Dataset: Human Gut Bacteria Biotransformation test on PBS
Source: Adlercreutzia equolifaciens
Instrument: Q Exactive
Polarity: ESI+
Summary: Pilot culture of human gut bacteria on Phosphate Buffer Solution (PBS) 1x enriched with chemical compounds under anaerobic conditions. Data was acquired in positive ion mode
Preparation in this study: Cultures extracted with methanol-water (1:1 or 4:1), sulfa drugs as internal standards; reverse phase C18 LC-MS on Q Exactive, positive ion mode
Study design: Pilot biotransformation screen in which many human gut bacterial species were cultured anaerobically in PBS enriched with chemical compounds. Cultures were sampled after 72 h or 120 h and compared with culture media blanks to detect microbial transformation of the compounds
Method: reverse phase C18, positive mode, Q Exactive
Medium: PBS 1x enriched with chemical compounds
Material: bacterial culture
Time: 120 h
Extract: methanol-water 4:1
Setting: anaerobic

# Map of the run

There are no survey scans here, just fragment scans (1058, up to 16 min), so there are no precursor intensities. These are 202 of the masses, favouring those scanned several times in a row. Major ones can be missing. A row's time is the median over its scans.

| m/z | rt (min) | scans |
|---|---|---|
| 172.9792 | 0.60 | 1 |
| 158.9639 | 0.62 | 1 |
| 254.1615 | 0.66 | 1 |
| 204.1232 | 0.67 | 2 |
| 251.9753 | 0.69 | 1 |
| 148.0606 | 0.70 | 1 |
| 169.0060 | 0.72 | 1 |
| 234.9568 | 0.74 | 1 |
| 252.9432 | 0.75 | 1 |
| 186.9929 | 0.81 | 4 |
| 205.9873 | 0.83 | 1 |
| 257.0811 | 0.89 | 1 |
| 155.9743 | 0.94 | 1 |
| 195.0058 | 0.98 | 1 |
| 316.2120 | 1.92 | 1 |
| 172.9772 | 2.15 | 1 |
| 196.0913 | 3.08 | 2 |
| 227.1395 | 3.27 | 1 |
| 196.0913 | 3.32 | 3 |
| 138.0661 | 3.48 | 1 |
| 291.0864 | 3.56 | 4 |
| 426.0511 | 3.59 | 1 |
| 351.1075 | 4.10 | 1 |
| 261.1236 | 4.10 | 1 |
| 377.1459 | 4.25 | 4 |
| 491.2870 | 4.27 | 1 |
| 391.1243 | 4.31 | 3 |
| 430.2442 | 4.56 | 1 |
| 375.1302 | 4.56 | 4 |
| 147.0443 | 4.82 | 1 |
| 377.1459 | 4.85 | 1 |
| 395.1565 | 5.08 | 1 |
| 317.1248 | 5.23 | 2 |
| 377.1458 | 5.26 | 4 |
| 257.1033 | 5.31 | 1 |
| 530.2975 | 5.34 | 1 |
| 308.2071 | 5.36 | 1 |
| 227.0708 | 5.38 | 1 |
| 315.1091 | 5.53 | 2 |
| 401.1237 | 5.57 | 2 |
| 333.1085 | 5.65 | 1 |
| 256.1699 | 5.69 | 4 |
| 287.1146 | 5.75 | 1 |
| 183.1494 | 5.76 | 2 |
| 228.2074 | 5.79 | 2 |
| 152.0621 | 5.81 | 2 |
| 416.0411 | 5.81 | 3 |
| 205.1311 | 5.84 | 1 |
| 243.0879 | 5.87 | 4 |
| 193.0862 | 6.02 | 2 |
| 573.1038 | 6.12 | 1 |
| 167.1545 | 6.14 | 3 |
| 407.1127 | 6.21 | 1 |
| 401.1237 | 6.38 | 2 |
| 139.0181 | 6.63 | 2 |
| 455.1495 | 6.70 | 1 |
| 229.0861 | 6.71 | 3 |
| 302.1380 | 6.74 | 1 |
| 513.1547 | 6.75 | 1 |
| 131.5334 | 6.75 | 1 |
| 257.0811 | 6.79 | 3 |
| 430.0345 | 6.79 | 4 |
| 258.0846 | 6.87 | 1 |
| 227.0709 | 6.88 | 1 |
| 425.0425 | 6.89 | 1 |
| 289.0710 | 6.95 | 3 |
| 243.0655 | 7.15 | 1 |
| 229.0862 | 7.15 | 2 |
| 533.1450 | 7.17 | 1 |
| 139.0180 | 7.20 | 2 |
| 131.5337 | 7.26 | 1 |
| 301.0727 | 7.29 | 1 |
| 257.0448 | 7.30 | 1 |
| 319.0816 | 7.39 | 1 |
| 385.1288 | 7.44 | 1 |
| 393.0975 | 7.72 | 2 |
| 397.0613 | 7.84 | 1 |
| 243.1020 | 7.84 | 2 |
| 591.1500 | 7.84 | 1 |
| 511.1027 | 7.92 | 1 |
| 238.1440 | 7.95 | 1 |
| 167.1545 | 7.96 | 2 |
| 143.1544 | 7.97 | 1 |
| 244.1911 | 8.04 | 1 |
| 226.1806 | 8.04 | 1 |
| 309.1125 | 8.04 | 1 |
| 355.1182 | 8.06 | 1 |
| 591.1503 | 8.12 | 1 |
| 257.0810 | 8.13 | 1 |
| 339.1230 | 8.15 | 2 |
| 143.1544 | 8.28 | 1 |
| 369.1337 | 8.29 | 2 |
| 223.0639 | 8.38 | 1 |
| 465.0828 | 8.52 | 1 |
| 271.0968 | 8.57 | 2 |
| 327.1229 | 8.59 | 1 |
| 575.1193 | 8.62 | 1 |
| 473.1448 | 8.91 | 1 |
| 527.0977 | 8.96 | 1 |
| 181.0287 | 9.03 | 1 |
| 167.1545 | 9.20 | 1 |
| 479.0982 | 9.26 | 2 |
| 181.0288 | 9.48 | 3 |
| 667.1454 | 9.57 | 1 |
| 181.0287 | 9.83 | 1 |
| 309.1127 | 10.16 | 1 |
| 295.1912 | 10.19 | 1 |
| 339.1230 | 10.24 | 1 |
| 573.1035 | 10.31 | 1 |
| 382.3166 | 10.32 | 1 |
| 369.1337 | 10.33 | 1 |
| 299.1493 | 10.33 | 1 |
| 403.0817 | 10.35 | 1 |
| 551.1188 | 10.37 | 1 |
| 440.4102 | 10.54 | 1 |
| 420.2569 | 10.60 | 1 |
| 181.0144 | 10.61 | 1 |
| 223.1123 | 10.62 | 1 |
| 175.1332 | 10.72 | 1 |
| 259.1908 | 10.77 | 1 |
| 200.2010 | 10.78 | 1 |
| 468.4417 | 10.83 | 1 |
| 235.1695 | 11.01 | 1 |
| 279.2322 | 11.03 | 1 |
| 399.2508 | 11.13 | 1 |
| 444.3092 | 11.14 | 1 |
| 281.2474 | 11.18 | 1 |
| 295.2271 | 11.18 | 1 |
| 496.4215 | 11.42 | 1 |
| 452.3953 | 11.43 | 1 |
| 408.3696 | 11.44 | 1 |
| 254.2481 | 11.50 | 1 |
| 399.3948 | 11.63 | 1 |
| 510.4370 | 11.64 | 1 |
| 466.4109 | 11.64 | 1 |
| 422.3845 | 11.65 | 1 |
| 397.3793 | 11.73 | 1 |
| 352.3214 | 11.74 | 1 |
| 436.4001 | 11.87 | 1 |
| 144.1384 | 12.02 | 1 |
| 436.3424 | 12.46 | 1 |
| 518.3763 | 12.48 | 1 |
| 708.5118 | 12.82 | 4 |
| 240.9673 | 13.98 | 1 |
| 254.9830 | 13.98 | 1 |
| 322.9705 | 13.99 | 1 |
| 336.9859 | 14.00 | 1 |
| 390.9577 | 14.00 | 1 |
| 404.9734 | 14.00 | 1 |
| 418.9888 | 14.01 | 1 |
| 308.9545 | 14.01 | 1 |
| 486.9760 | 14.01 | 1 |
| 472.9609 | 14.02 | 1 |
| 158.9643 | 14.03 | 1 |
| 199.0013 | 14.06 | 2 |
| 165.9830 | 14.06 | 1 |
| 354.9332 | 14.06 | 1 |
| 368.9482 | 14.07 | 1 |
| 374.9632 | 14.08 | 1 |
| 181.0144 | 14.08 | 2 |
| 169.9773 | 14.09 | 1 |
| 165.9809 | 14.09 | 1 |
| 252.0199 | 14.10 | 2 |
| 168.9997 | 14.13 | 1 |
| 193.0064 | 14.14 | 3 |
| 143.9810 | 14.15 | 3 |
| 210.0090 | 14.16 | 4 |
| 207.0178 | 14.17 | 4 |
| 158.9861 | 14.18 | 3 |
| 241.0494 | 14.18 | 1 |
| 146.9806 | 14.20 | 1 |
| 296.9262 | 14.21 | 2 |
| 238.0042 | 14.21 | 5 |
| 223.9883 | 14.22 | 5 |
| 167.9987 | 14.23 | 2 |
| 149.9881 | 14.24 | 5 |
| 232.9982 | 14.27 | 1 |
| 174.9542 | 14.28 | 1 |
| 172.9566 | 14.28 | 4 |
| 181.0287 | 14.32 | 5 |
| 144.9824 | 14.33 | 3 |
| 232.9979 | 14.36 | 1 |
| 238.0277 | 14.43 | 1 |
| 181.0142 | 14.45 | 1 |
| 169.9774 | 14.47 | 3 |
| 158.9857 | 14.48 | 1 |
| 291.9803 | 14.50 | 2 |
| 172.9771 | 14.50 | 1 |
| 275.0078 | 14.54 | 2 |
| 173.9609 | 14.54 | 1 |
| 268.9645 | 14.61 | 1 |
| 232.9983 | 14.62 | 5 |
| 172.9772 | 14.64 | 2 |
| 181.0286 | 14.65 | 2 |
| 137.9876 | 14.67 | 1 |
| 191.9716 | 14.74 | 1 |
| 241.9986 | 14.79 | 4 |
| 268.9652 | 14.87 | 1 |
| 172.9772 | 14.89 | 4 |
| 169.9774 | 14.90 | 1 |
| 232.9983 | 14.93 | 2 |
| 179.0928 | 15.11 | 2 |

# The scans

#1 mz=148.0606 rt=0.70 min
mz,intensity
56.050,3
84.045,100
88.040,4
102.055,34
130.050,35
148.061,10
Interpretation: Neutral formula C5H9NO4 ([M+H]+); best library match glutamic acid, SMILES NC(CCC(=O)O)C(=O)O.
Fragment ions:
56.050 C3H6N+
84.045 C4H6NO+
102.055 C4H8NO2+
130.050 C5H8NO3+
148.061 C5H10NO4+ precursor

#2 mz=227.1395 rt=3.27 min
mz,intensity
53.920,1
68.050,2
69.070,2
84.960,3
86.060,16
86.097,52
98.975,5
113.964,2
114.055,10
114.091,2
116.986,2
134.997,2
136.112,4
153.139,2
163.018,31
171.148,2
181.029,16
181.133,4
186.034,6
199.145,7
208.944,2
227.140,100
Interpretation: [M+H]+ of C11H18N2O3; a weak lead is cyclo(L-Leu-L-4-Hyp), CC(C)CC1NC(=O)C2CC(O)CN2C1=O or something close to it. Likely class: Carboxylic acids and derivatives.
Possible structures for C11H18N2O3 [M+H]+ (probability):
16% cyclo(L-Leu-L-4-Hyp), CC(C)CC1NC(=O)C2CC(O)CN2C1=O
16% CC(C)CC1NC(=O)C2C(O)CCN2C1=O
6% CCC(C)C1NC(=O)C2CC(O)CN2C1=O
5% CC(C)CC1N=C(O)C2CCC(O)N2C1=O
57% something else
Fragment ions:
68.050 C4H6N+
86.060 C4H8NO+
86.097 C5H12N+
114.055 C5H8NO2+
114.091 C6H12NO+
136.112 C9H14N+
181.133 C10H17N2O+
199.145 C10H19N2O2+
227.140 C11H19N2O3+ precursor

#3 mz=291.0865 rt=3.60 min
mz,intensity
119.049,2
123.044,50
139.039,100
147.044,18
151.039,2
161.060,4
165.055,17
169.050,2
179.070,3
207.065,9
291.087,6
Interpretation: Level 2: epicatechin | C15H14O6 | [M+H]+ | c12cc(O)cc(O)c1CC(O)C(c1ccc(O)c(O)c1)O2 The spectrum does not separate it from 3`,4,4`,5,7-Pentahydroxyflavan (Oc1cc(O)c2c(c1)OC(c1ccc(O)c(O)c1)CC2O). Belongs to Flavonoids.
Fragment ions:
119.049 C8H7O+
123.044 C7H7O2+
139.039 C7H7O3+
147.044 C9H7O2+
151.039 C8H7O3+
161.060 C10H9O2+
165.055 C9H9O3+
169.050 C8H9O4+
179.070 C10H11O3+
207.065 C11H11O4+
291.087 C15H15O6+ precursor

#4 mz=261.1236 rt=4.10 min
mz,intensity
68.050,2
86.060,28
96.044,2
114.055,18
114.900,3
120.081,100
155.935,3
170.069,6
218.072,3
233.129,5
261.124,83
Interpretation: [M+H]+ of C14H16N2O3, probably cyclo(Phe-4-Hyp), O=C1C(Cc2ccccc2)N=C(O)C2CC(O)CN12. Likely class: Carboxylic acids and derivatives.
Possible structures for C14H16N2O3 [M+H]+ (probability):
73% cyclo(Phe-4-Hyp), O=C1C(Cc2ccccc2)N=C(O)C2CC(O)CN12
10% cyclo(-L-Phe-D-6-Hyp), O=C1C(Cc2ccccc2)N=C(O)C2(O)CCCN12
17% something else
Fragment ions:
86.060 C4H8NO+
114.055 C5H8NO2+
120.081 C8H10N+ phenylalanine immonium
233.129 C13H17N2O2+
261.124 C14H17N2O3+ precursor

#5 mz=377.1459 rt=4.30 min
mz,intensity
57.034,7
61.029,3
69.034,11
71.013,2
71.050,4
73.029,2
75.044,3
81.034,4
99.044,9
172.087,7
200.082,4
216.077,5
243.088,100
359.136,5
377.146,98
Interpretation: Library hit: Riboflavin; C17H20N4O6; [M+H]+; Cc1cc2nc3c(=O)[nH]c(=O)nc-3n(CC(O)C(O)C(O)CO)c2cc1C.
Fragment ions:
57.034 C3H5O+
61.029 C2H5O2+
69.034 C4H5O+
71.013 C3H3O2+
71.050 C4H7O+
73.029 C3H5O2+
75.044 C3H7O2+
81.034 C5H5O+
99.044 C5H7O2+
172.087 C10H10N3+
200.082 C11H10N3O+
216.077 C11H10N3O2+
243.088 C12H11N4O2+ from *n1c2nc(=O)[nH]c(=O)c-2nc2cc(C)c(C)cc21
359.136 C17H19N4O5+
377.146 C17H21N4O6+ precursor

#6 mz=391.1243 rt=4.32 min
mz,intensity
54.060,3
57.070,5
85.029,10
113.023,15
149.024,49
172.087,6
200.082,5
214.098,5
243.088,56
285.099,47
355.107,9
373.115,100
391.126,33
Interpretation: [M+H]+ of C17H18N4O7; best candidate, uncertain: Cc1cc2nc3c(=O)[nH]c(=O)nc-3n(CC(O)C(O)C(O)C(=O)O)c2cc1C. Likely class: Pteridines and derivatives.
Possible structures for C17H18N4O7 [M+H]+ (probability):
61% Cc1cc2nc3c(=O)[nH]c(=O)nc-3n(CC(O)C(O)C(O)C(=O)O)c2cc1C
39% something else
Fragment ions:
57.070 C4H9+
85.029 C4H5O2+
113.023 C5H5O3+
149.024 C8H5O3+
172.087 C10H10N3+
200.082 C11H10N3O+
214.098 C12H12N3O+
243.088 C12H11N4O2+
285.099 C14H13N4O3+
373.115 C17H17N4O6+
391.126 C17H19N4O7+ precursor

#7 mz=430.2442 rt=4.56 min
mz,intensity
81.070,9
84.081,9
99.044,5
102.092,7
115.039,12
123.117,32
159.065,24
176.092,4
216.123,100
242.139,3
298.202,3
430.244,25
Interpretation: [M+H]+ of C21H35NO8, probably COC(=O)CCC(=O)OCCN1C(C)(C)CC(OC(=O)CCC(=O)OC)CC1(C)C. Likely class: Carboxylic acids and derivatives.
Possible structures for C21H35NO8 [M+H]+ (probability):
78% COC(=O)CCC(=O)OCCN1C(C)(C)CC(OC(=O)CCC(=O)OC)CC1(C)C
22% something else
Fragment ions:
81.070 C6H9+
84.081 C5H10N+ tetrahydropyridinium (piperidine type)
99.044 C5H7O2+
102.092 C5H12NO+
115.039 C5H7O3+ from *C(=O)CCC(=O)OC
123.117 C9H15+
159.065 C7H11O4+ from *CCOC(=O)CCC(=O)OC
216.123 C10H18NO4+
430.244 C21H36NO8+ precursor

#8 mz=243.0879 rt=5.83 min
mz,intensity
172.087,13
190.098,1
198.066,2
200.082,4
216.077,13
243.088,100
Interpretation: Neutral formula C12H10N4O2 ([M+H]+); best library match lumichrome, SMILES Cc1cc2nc3nc(O)nc(O)c3nc2cc1C. Compound class: Organoheterocyclic compounds > Pteridines and derivatives.
Fragment ions:
172.087 C10H10N3+
198.066 C11H8N3O+
200.082 C11H10N3O+
216.077 C11H10N3O2+
243.088 C12H11N4O2+ precursor

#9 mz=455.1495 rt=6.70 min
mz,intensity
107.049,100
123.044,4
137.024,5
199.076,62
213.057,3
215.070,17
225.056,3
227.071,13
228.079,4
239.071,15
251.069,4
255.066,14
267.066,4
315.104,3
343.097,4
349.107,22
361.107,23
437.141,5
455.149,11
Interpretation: [M+H]+ of epsilon-viniferin (C28H22O6); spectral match. Oc1ccc(C=Cc2cc(O)cc3c2C(c2cc(O)cc(O)c2)C(c2ccc(O)cc2)O3)cc1.
Fragment ions:
107.049 C7H7O+
123.044 C7H7O2+
137.024 C7H5O3+
199.076 C13H11O2+
215.070 C13H11O3+
227.071 C14H11O3+
239.071 C15H11O3+
255.066 C15H11O4+
267.066 C16H11O4+
343.097 C22H15O4+
349.107 C21H17O5+
361.107 C22H17O5+
455.149 C28H23O6+ precursor

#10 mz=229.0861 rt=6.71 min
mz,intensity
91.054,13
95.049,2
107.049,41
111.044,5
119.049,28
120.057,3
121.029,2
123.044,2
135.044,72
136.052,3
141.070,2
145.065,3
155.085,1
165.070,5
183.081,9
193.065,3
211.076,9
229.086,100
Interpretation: [M+H]+ of C14H12O3, probably O=C1C=C(C=Cc2ccc(O)cc2)C=C(O)C1. Likely class: Stilbenes.
Possible structures for C14H12O3 [M+H]+ (probability):
75% O=C1C=C(C=Cc2ccc(O)cc2)C=C(O)C1
25% something else
Fragment ions:
91.054 C7H7+ benzyl/tropylium
107.049 C7H7O+
111.044 C6H7O2+ from *C1=CC(=O)CC(O)=C1
119.049 C8H7O+ from *C=Cc1ccc(O)cc1
135.044 C8H7O2+ from *C=CC1=CC(=O)CC(O)=C1
145.065 C10H9O+
165.070 C13H9+
183.081 C13H11O+
193.065 C14H9O+
211.076 C14H11O2+
229.086 C14H13O3+ precursor

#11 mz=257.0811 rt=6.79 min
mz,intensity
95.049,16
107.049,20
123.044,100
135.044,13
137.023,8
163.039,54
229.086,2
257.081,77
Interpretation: Dihydrodaidzein, C15H12O4, [M+H]+, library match (level 2). SMILES O=C1c2ccc(O)cc2OCC1c1ccc(O)cc1.
Fragment ions:
95.049 C6H7O+ from *c1ccc(O)cc1
107.049 C7H7O+
123.044 C7H7O2+
135.044 C8H7O2+
137.023 C7H5O3+
163.039 C9H7O3+ from *C1COc2cc(O)ccc2C1=O
229.086 C14H13O3+
257.081 C15H13O4+ precursor

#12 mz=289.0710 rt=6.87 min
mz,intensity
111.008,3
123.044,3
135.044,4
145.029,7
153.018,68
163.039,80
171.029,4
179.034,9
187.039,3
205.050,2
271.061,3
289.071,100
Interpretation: [M+H]+ of C15H12O6; probably Eriodictyol, O=C1CC(c2ccc(O)c(O)c2)Oc2cc(O)cc(O)c21 or a near isomer. Likely class: Linear 1,3-diarylpropanoids.
Possible structures for C15H12O6 [M+H]+ (probability):
47% Eriodictyol, O=C1CC(c2ccc(O)c(O)c2)Oc2cc(O)cc(O)c21
22% 2',3,4,4',6'-pentahydroxychalcone, O=C(C=Cc1ccc(O)c(O)c1)c1c(O)cc(O)cc1O
31% something else
Fragment ions:
135.044 C8H7O2+
145.029 C9H5O2+
153.018 C7H5O4+
163.039 C9H7O3+
171.029 C7H7O5+
179.034 C9H7O4+
271.061 C15H11O5+
289.071 C15H13O6+ precursor

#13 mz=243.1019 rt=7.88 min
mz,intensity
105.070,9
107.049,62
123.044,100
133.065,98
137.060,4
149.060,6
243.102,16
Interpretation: [M+H]+ of Equol (C15H14O3); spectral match. Oc1ccc(C2COc3cc(O)ccc3C2)cc1.
Fragment ions:
105.070 C8H9+
107.049 C7H7O+ hydroxybenzyl
123.044 C7H7O2+
133.065 C9H9O+
137.060 C8H9O2+
149.060 C9H9O2+ from *C1COc2cc(O)ccc2C1
243.102 C15H15O3+ precursor

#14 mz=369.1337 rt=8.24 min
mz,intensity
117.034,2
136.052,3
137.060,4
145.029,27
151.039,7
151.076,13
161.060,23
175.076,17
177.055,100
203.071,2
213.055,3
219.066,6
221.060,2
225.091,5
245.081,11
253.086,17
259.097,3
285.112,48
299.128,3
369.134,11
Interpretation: Neutral formula C21H20O6 ([M+H]+); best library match curcumin, SMILES COc1cc(C=CC(=O)CC(=O)C=Cc2ccc(O)c(OC)c2)ccc1O. The spectrum does not separate it from COc1ccc(C=CC(=O)CC(=O)C=Cc2cccc(O)c2OC)cc1O.
Fragment ions:
117.034 C8H5O+
137.060 C8H9O2+
145.029 C9H5O2+
151.039 C8H7O3+
151.076 C9H11O2+
161.060 C10H9O2+
175.076 C11H11O2+
177.055 C10H9O3+
203.071 C12H11O3+
213.055 C13H9O3+
219.066 C12H11O4+
221.060 C15H9O2+
225.091 C15H13O2+
245.081 C14H13O4+
253.086 C16H13O3+
259.097 C15H15O4+
285.112 C17H17O4+
299.128 C18H19O4+
369.134 C21H21O6+ precursor

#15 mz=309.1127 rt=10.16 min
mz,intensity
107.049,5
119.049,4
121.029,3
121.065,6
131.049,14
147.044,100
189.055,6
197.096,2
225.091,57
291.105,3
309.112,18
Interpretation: Bisdemethoxycurcumin, C19H16O4, [M+H]+, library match (level 2). SMILES O=C(C=Cc1ccc(O)cc1)CC(=O)C=Cc1ccc(O)cc1 The spectrum does not separate it from 5-hydroxy-1,7-bis(4-hydroxyphenyl)hepta-1,4,6-trien-3-one (O=C(C=Cc1ccc(O)cc1)C=C(O)C=Cc1ccc(O)cc1).
Fragment ions:
107.049 C7H7O+
119.049 C8H7O+
121.029 C7H5O2+
121.065 C8H9O+
131.049 C9H7O+
147.044 C9H7O2+
189.055 C11H9O3+
197.096 C14H13O+
225.091 C15H13O2+
309.112 C19H17O4+ precursor

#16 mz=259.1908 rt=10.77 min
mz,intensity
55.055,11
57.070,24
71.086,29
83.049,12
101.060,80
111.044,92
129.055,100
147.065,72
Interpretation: [M+H]+ of C14H26O4; probably Mono(2-ethylhexyl) adipate, CCCCC(CC)COC(=O)CCCCC(=O)O or a near isomer. Likely class: Fatty Acyls.
Possible structures for C14H26O4 [M+H]+ (probability):
40% Mono(2-ethylhexyl) adipate, CCCCC(CC)COC(=O)CCCCC(=O)O
4% Diisobutyl adipate, CC(C)COC(=O)CCCCC(=O)OCC(C)C
56% something else
Fragment ions:
55.055 C4H7+
57.070 C4H9+
71.086 C5H11+
83.049 C5H7O+
101.060 C5H9O2+
111.044 C6H7O2+
129.055 C6H9O3+
147.065 C6H11O4+

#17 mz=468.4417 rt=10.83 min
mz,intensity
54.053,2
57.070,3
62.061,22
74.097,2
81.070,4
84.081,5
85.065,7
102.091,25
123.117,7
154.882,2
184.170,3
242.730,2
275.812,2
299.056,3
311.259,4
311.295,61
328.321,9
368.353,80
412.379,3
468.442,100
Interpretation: [M+H]+ of C29H57NO3; probably CCCCCCCCCCCCCCCCCC(=O)OCCN1C(C)(C)CC(O)CC1(C)C or a near isomer.
Fragment ions:
62.061 C2H8NO+
81.070 C6H9+
84.081 C5H10N+
85.065 C5H9O+
102.091 C5H12NO+
123.117 C9H15+
311.259 C19H35O3+
311.295 C20H39O2+
328.321 C20H42NO2+
368.353 C23H46NO2+
468.442 C29H58NO3+ precursor

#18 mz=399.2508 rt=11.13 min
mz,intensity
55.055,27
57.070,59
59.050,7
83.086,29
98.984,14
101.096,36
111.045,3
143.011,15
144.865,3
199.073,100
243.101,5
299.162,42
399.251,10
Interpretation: Best structure, with high confidence: Tri(butoxyethyl)phosphate, CCCCOCCOP(=O)(OCCOCCCC)OCCOCCCC (C18H39O7P, [M+H]+). Likely class: Organic phosphoric acids and derivatives.
Possible structures for C18H39O7P [M+H]+ (probability):
97% Tri(butoxyethyl)phosphate, CCCCOCCOP(=O)(OCCOCCCC)OCCOCCCC
3% something else
Fragment ions:
55.055 C4H7+
57.070 C4H9+ from *CCCC
59.050 C3H7O+
83.086 C6H11+
98.984 H4O4P+
101.096 C6H13O+ from *CCOCCCC
143.011 C2H8O5P+
199.073 C6H16O5P+
299.162 C12H28O6P+ from *OP(=O)(OCCOCCCC)OCCOCCCC
399.251 C18H40O7P+ precursor

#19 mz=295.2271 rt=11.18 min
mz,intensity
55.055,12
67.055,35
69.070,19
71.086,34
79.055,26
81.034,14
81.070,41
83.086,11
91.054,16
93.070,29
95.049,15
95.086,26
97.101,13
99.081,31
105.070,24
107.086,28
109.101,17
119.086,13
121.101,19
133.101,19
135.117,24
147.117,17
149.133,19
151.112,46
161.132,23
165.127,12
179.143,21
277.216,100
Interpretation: A weak lead: FA 18:3;O, C18H30O3, [M+H]+.
Fragment ions:
55.055 C4H7+
67.055 C5H7+
69.070 C5H9+
71.086 C5H11+
79.055 C6H7+
81.034 C5H5O+
81.070 C6H9+
83.086 C6H11+
91.054 C7H7+
93.070 C7H9+
95.049 C6H7O+
95.086 C7H11+
97.101 C7H13+
99.081 C6H11O+
105.070 C8H9+
107.086 C8H11+
109.101 C8H13+
119.086 C9H11+
121.101 C9H13+
133.101 C10H13+
135.117 C10H15+
147.117 C11H15+
149.133 C11H17+
151.112 C10H15O+
161.132 C12H17+
165.127 C11H17O+
179.143 C12H19O+
277.216 C18H29O2+

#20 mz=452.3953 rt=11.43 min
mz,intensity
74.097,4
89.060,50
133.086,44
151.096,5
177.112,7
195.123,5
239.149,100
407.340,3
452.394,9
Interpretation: [M+NH4]+ of C24H50O6; probably CCCCCCCCCCCCCCOCCOCCOCCOCCOCCO or a near isomer.
Fragment ions:
151.096 C6H15O4+
195.123 C8H19O5+
239.149 C10H23O6+
452.394 C24H54NO6+ precursor

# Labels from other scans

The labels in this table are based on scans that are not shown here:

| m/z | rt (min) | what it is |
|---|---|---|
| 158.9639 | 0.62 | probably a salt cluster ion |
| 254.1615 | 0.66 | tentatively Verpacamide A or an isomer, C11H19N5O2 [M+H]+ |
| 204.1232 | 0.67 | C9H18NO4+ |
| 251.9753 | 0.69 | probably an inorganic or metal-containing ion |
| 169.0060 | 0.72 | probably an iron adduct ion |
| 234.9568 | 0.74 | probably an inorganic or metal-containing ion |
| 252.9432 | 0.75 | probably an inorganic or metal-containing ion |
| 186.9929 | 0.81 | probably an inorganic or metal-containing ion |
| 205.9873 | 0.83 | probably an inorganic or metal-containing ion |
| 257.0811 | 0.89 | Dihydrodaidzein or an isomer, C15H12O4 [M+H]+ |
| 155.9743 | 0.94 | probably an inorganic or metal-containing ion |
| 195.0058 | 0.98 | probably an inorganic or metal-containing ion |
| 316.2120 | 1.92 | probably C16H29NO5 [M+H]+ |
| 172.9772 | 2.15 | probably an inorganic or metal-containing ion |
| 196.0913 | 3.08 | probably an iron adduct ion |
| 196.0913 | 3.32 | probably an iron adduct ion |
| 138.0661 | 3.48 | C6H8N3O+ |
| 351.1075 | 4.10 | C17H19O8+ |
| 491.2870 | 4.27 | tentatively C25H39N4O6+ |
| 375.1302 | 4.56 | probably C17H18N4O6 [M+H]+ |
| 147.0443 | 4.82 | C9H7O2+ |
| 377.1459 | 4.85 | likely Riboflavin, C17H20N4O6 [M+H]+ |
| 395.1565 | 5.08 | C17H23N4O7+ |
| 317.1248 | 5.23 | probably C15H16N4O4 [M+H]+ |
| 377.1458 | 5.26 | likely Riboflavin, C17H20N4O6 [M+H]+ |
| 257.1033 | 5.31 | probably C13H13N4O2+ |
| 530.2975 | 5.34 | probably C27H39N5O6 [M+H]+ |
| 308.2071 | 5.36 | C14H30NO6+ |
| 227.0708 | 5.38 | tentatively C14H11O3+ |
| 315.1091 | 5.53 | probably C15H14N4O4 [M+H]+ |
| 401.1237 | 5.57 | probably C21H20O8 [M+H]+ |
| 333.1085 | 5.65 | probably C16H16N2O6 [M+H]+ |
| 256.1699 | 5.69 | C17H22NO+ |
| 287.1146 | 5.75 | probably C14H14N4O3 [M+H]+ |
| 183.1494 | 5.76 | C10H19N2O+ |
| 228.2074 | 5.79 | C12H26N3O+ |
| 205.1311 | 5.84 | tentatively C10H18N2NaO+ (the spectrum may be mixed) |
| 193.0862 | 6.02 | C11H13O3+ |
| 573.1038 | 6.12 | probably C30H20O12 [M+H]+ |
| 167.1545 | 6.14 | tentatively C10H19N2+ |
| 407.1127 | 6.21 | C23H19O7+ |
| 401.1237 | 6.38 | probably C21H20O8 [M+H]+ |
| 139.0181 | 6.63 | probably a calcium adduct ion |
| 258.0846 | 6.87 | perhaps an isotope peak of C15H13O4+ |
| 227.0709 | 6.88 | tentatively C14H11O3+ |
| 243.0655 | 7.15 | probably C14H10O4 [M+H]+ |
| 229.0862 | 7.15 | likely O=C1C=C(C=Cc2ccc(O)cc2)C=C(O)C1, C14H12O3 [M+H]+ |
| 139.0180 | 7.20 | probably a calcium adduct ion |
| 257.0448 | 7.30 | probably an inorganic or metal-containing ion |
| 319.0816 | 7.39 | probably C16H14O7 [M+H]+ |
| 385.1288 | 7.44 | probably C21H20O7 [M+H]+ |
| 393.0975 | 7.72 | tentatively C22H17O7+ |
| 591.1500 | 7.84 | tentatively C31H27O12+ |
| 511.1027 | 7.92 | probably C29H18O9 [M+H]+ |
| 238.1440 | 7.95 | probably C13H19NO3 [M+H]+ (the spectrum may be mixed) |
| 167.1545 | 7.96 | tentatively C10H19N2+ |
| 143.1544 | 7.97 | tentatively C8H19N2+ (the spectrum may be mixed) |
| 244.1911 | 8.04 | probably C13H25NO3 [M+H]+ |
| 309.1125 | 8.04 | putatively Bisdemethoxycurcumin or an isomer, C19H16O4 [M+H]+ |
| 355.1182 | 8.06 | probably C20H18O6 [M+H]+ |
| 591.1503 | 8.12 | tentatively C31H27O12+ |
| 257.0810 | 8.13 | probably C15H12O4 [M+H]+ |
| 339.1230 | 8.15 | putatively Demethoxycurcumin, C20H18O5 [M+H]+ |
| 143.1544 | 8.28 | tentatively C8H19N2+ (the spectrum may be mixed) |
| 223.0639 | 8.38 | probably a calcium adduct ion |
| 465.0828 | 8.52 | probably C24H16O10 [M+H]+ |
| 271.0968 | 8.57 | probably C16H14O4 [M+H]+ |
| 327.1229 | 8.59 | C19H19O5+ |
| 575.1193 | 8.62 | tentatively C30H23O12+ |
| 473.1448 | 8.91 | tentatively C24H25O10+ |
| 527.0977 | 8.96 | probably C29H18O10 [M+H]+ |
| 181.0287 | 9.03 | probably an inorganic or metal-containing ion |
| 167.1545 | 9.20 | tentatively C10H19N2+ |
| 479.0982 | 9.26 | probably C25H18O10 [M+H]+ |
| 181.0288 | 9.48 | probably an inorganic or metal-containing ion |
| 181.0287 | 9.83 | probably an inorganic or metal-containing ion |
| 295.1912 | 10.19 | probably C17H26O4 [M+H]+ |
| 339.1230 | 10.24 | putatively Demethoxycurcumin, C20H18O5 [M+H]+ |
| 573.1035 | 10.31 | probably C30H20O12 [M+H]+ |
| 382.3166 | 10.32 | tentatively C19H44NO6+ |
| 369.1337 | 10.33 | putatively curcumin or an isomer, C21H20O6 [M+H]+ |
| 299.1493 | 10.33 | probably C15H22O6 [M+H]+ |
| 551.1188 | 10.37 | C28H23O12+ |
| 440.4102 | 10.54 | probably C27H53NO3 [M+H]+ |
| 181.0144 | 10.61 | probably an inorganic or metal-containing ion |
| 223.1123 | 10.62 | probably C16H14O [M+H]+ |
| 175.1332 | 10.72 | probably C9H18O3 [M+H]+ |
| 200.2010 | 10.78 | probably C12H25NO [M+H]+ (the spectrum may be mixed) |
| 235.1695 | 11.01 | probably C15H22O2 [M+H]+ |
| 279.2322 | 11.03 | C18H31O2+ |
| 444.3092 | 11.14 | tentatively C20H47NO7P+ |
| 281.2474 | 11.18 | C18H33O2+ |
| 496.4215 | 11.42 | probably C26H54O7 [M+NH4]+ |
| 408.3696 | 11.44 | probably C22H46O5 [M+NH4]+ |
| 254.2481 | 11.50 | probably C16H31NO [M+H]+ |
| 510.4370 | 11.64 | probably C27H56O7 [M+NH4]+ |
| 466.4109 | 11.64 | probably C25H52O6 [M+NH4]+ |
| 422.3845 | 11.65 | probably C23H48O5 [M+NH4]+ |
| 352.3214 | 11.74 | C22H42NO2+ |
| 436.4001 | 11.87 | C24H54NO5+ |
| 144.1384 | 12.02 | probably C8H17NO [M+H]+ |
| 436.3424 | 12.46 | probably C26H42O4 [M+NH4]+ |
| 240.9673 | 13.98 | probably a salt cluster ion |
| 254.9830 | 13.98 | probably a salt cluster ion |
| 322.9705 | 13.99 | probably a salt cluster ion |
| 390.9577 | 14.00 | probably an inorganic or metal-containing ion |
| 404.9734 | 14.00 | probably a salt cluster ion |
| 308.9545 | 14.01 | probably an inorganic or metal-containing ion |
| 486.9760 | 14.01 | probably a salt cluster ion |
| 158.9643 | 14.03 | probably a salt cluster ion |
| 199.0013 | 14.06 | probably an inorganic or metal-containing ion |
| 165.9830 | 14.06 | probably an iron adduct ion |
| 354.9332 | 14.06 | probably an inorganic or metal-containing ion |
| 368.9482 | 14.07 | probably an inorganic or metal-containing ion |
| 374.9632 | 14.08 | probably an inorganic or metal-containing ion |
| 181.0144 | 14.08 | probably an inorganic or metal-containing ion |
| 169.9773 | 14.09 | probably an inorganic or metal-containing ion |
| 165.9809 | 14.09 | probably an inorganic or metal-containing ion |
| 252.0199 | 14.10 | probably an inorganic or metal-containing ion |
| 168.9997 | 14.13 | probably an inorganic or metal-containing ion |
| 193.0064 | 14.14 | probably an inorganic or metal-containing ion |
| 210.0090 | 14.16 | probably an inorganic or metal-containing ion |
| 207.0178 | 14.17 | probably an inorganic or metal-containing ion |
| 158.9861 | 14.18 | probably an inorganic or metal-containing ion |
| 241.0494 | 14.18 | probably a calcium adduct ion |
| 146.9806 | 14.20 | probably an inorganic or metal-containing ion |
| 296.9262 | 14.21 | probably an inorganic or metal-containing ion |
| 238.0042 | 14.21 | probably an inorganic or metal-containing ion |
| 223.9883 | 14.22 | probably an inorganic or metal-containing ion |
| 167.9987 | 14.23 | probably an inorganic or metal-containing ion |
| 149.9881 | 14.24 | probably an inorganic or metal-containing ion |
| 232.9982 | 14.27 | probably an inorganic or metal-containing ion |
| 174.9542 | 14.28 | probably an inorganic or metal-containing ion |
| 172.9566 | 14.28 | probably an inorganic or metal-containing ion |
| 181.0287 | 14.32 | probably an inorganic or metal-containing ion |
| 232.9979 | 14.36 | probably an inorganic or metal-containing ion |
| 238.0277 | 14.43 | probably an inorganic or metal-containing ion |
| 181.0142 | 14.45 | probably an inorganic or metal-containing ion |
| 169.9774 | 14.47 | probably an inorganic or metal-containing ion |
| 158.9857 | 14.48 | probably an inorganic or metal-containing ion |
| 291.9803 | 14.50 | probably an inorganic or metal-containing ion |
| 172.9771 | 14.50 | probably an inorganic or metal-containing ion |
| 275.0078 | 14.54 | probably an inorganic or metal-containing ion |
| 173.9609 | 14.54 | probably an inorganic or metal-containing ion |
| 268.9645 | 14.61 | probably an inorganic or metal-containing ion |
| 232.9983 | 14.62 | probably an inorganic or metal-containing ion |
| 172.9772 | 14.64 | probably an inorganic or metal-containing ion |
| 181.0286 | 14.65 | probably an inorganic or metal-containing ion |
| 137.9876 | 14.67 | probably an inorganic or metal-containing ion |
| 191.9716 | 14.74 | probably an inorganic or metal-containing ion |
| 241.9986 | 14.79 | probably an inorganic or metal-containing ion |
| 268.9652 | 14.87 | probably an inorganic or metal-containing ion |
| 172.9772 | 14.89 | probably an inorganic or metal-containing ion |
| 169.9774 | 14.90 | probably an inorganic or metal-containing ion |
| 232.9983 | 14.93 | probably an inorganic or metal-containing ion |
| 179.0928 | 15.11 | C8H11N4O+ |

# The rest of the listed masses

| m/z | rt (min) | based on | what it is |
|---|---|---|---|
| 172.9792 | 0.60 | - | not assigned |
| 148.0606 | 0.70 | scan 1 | putatively glutamic acid, C5H9NO4 [M+H]+ |
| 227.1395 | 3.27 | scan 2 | tentatively cyclo(L-Leu-L-4-Hyp) or an isomer, C11H18N2O3 [M+H]+ |
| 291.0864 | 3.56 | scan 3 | putatively epicatechin or an isomer, C15H14O6 [M+H]+ |
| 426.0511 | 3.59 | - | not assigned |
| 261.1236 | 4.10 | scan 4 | likely cyclo(Phe-4-Hyp), C14H16N2O3 [M+H]+ |
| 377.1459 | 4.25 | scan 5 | putatively Riboflavin, C17H20N4O6 [M+H]+ |
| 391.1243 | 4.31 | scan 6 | tentatively Cc1cc2nc3c(=O)[nH]c(=O)nc-3n(CC(O)C(O)C(O)C(=O)O)c2cc1C, C17H18N4O7 [M+H]+ |
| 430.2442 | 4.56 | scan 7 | likely COC(=O)CCC(=O)OCCN1C(C)(C)CC(OC(=O)CCC(=O)OC)CC1(C)C, C21H35NO8 [M+H]+, usually a lab contaminant |
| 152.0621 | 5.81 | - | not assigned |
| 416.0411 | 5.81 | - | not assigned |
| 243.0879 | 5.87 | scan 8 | putatively lumichrome, C12H10N4O2 [M+H]+ |
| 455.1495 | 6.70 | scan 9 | putatively epsilon-viniferin, C28H22O6 [M+H]+ |
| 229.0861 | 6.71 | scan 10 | likely O=C1C=C(C=Cc2ccc(O)cc2)C=C(O)C1, C14H12O3 [M+H]+ |
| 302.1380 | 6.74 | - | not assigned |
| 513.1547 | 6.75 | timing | probably [2M+H]+ of the molecule that gives 257.0811 (putatively Dihydrodaidzein) |
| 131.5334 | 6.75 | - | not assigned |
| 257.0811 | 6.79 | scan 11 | putatively Dihydrodaidzein, C15H12O4 [M+H]+ |
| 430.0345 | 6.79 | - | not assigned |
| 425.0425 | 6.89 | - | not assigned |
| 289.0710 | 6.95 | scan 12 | likely Eriodictyol or an isomer, C15H12O6 [M+H]+ |
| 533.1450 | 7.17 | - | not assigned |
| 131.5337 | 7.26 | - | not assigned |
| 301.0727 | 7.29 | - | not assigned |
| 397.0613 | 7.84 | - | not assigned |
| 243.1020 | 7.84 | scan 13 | putatively Equol, C15H14O3 [M+H]+ |
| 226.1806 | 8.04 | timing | probably [M+H-H2O]+ of the molecule that gives 244.1911 (C13H25NO3) |
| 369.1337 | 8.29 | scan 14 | putatively curcumin or an isomer, C21H20O6 [M+H]+ |
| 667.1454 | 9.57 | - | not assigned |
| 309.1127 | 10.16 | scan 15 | putatively Bisdemethoxycurcumin or an isomer, C19H16O4 [M+H]+ |
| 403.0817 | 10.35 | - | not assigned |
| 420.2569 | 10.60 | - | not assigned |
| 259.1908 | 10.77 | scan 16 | likely Mono(2-ethylhexyl) adipate or an isomer, C14H26O4 [M+H]+, usually a lab contaminant |
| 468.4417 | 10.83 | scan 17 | likely CCCCCCCCCCCCCCCCCC(=O)OCCN1C(C)(C)CC(O)CC1(C)C or an isomer, C29H57NO3 [M+H]+, usually a lab contaminant |
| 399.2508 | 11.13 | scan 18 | Tri(butoxyethyl)phosphate, C18H39O7P [M+H]+, usually a lab contaminant |
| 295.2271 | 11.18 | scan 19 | tentatively FA 18:3;O, C18H30O3 [M+H]+ |
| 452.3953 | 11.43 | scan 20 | likely CCCCCCCCCCCCCCOCCOCCOCCOCCOCCO or an isomer, C24H50O6 [M+NH4]+, usually a lab contaminant |
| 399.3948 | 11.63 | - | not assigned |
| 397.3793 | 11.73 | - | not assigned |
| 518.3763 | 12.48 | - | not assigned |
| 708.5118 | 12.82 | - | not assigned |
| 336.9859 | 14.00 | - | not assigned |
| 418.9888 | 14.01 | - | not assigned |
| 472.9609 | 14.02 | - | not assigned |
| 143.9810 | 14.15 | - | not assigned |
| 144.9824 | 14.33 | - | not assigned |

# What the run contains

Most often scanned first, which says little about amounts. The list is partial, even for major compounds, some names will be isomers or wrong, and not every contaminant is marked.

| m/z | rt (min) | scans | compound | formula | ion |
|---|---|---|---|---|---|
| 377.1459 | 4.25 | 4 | putatively Riboflavin | C17H20N4O6 | [M+H]+ |
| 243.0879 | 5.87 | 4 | putatively lumichrome | C12H10N4O2 | [M+H]+ |
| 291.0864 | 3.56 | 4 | putatively epicatechin or an isomer | C15H14O6 | [M+H]+ |
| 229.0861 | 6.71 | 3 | likely O=C1C=C(C=Cc2ccc(O)cc2)C=C(O)C1 | C14H12O3 | [M+H]+ |
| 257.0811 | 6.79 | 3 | putatively Dihydrodaidzein | C15H12O4 | [M+H]+ |
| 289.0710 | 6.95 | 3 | likely Eriodictyol or an isomer | C15H12O6 | [M+H]+ |
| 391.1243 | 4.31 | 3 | tentatively Cc1cc2nc3c(=O)[nH]c(=O)nc-3n(CC(O)C(O)C(O)C(=O)O)c2cc1C | C17H18N4O7 | [M+H]+ |
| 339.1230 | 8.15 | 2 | putatively Demethoxycurcumin | C20H18O5 | [M+H]+ |
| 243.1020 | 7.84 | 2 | putatively Equol | C15H14O3 | [M+H]+ |
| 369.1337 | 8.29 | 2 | putatively curcumin or an isomer | C21H20O6 | [M+H]+ |
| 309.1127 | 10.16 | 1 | putatively Bisdemethoxycurcumin or an isomer | C19H16O4 | [M+H]+ |
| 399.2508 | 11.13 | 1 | Tri(butoxyethyl)phosphate, usually a lab contaminant | C18H39O7P | [M+H]+ |
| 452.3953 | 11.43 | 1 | likely CCCCCCCCCCCCCCOCCOCCOCCOCCOCCO or an isomer, usually a lab contaminant | C24H50O6 | [M+NH4]+ |
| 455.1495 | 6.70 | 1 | putatively epsilon-viniferin | C28H22O6 | [M+H]+ |
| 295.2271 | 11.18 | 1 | tentatively FA 18:3;O | C18H30O3 | [M+H]+ |
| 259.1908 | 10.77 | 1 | likely Mono(2-ethylhexyl) adipate or an isomer, usually a lab contaminant | C14H26O4 | [M+H]+ |
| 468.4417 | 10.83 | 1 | likely CCCCCCCCCCCCCCCCCC(=O)OCCN1C(C)(C)CC(O)CC1(C)C or an isomer, usually a lab contaminant | C29H57NO3 | [M+H]+ |
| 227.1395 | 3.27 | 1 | tentatively cyclo(L-Leu-L-4-Hyp) or an isomer | C11H18N2O3 | [M+H]+ |
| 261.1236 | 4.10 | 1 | likely cyclo(Phe-4-Hyp) | C14H16N2O3 | [M+H]+ |
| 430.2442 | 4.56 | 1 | likely COC(=O)CCC(=O)OCCN1C(C)(C)CC(OC(=O)CCC(=O)OC)CC1(C)C, usually a lab contaminant | C21H35NO8 | [M+H]+ |
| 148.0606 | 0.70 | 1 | putatively glutamic acid | C5H9NO4 | [M+H]+ |
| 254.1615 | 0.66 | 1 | tentatively Verpacamide A or an isomer | C11H19N5O2 | [M+H]+ |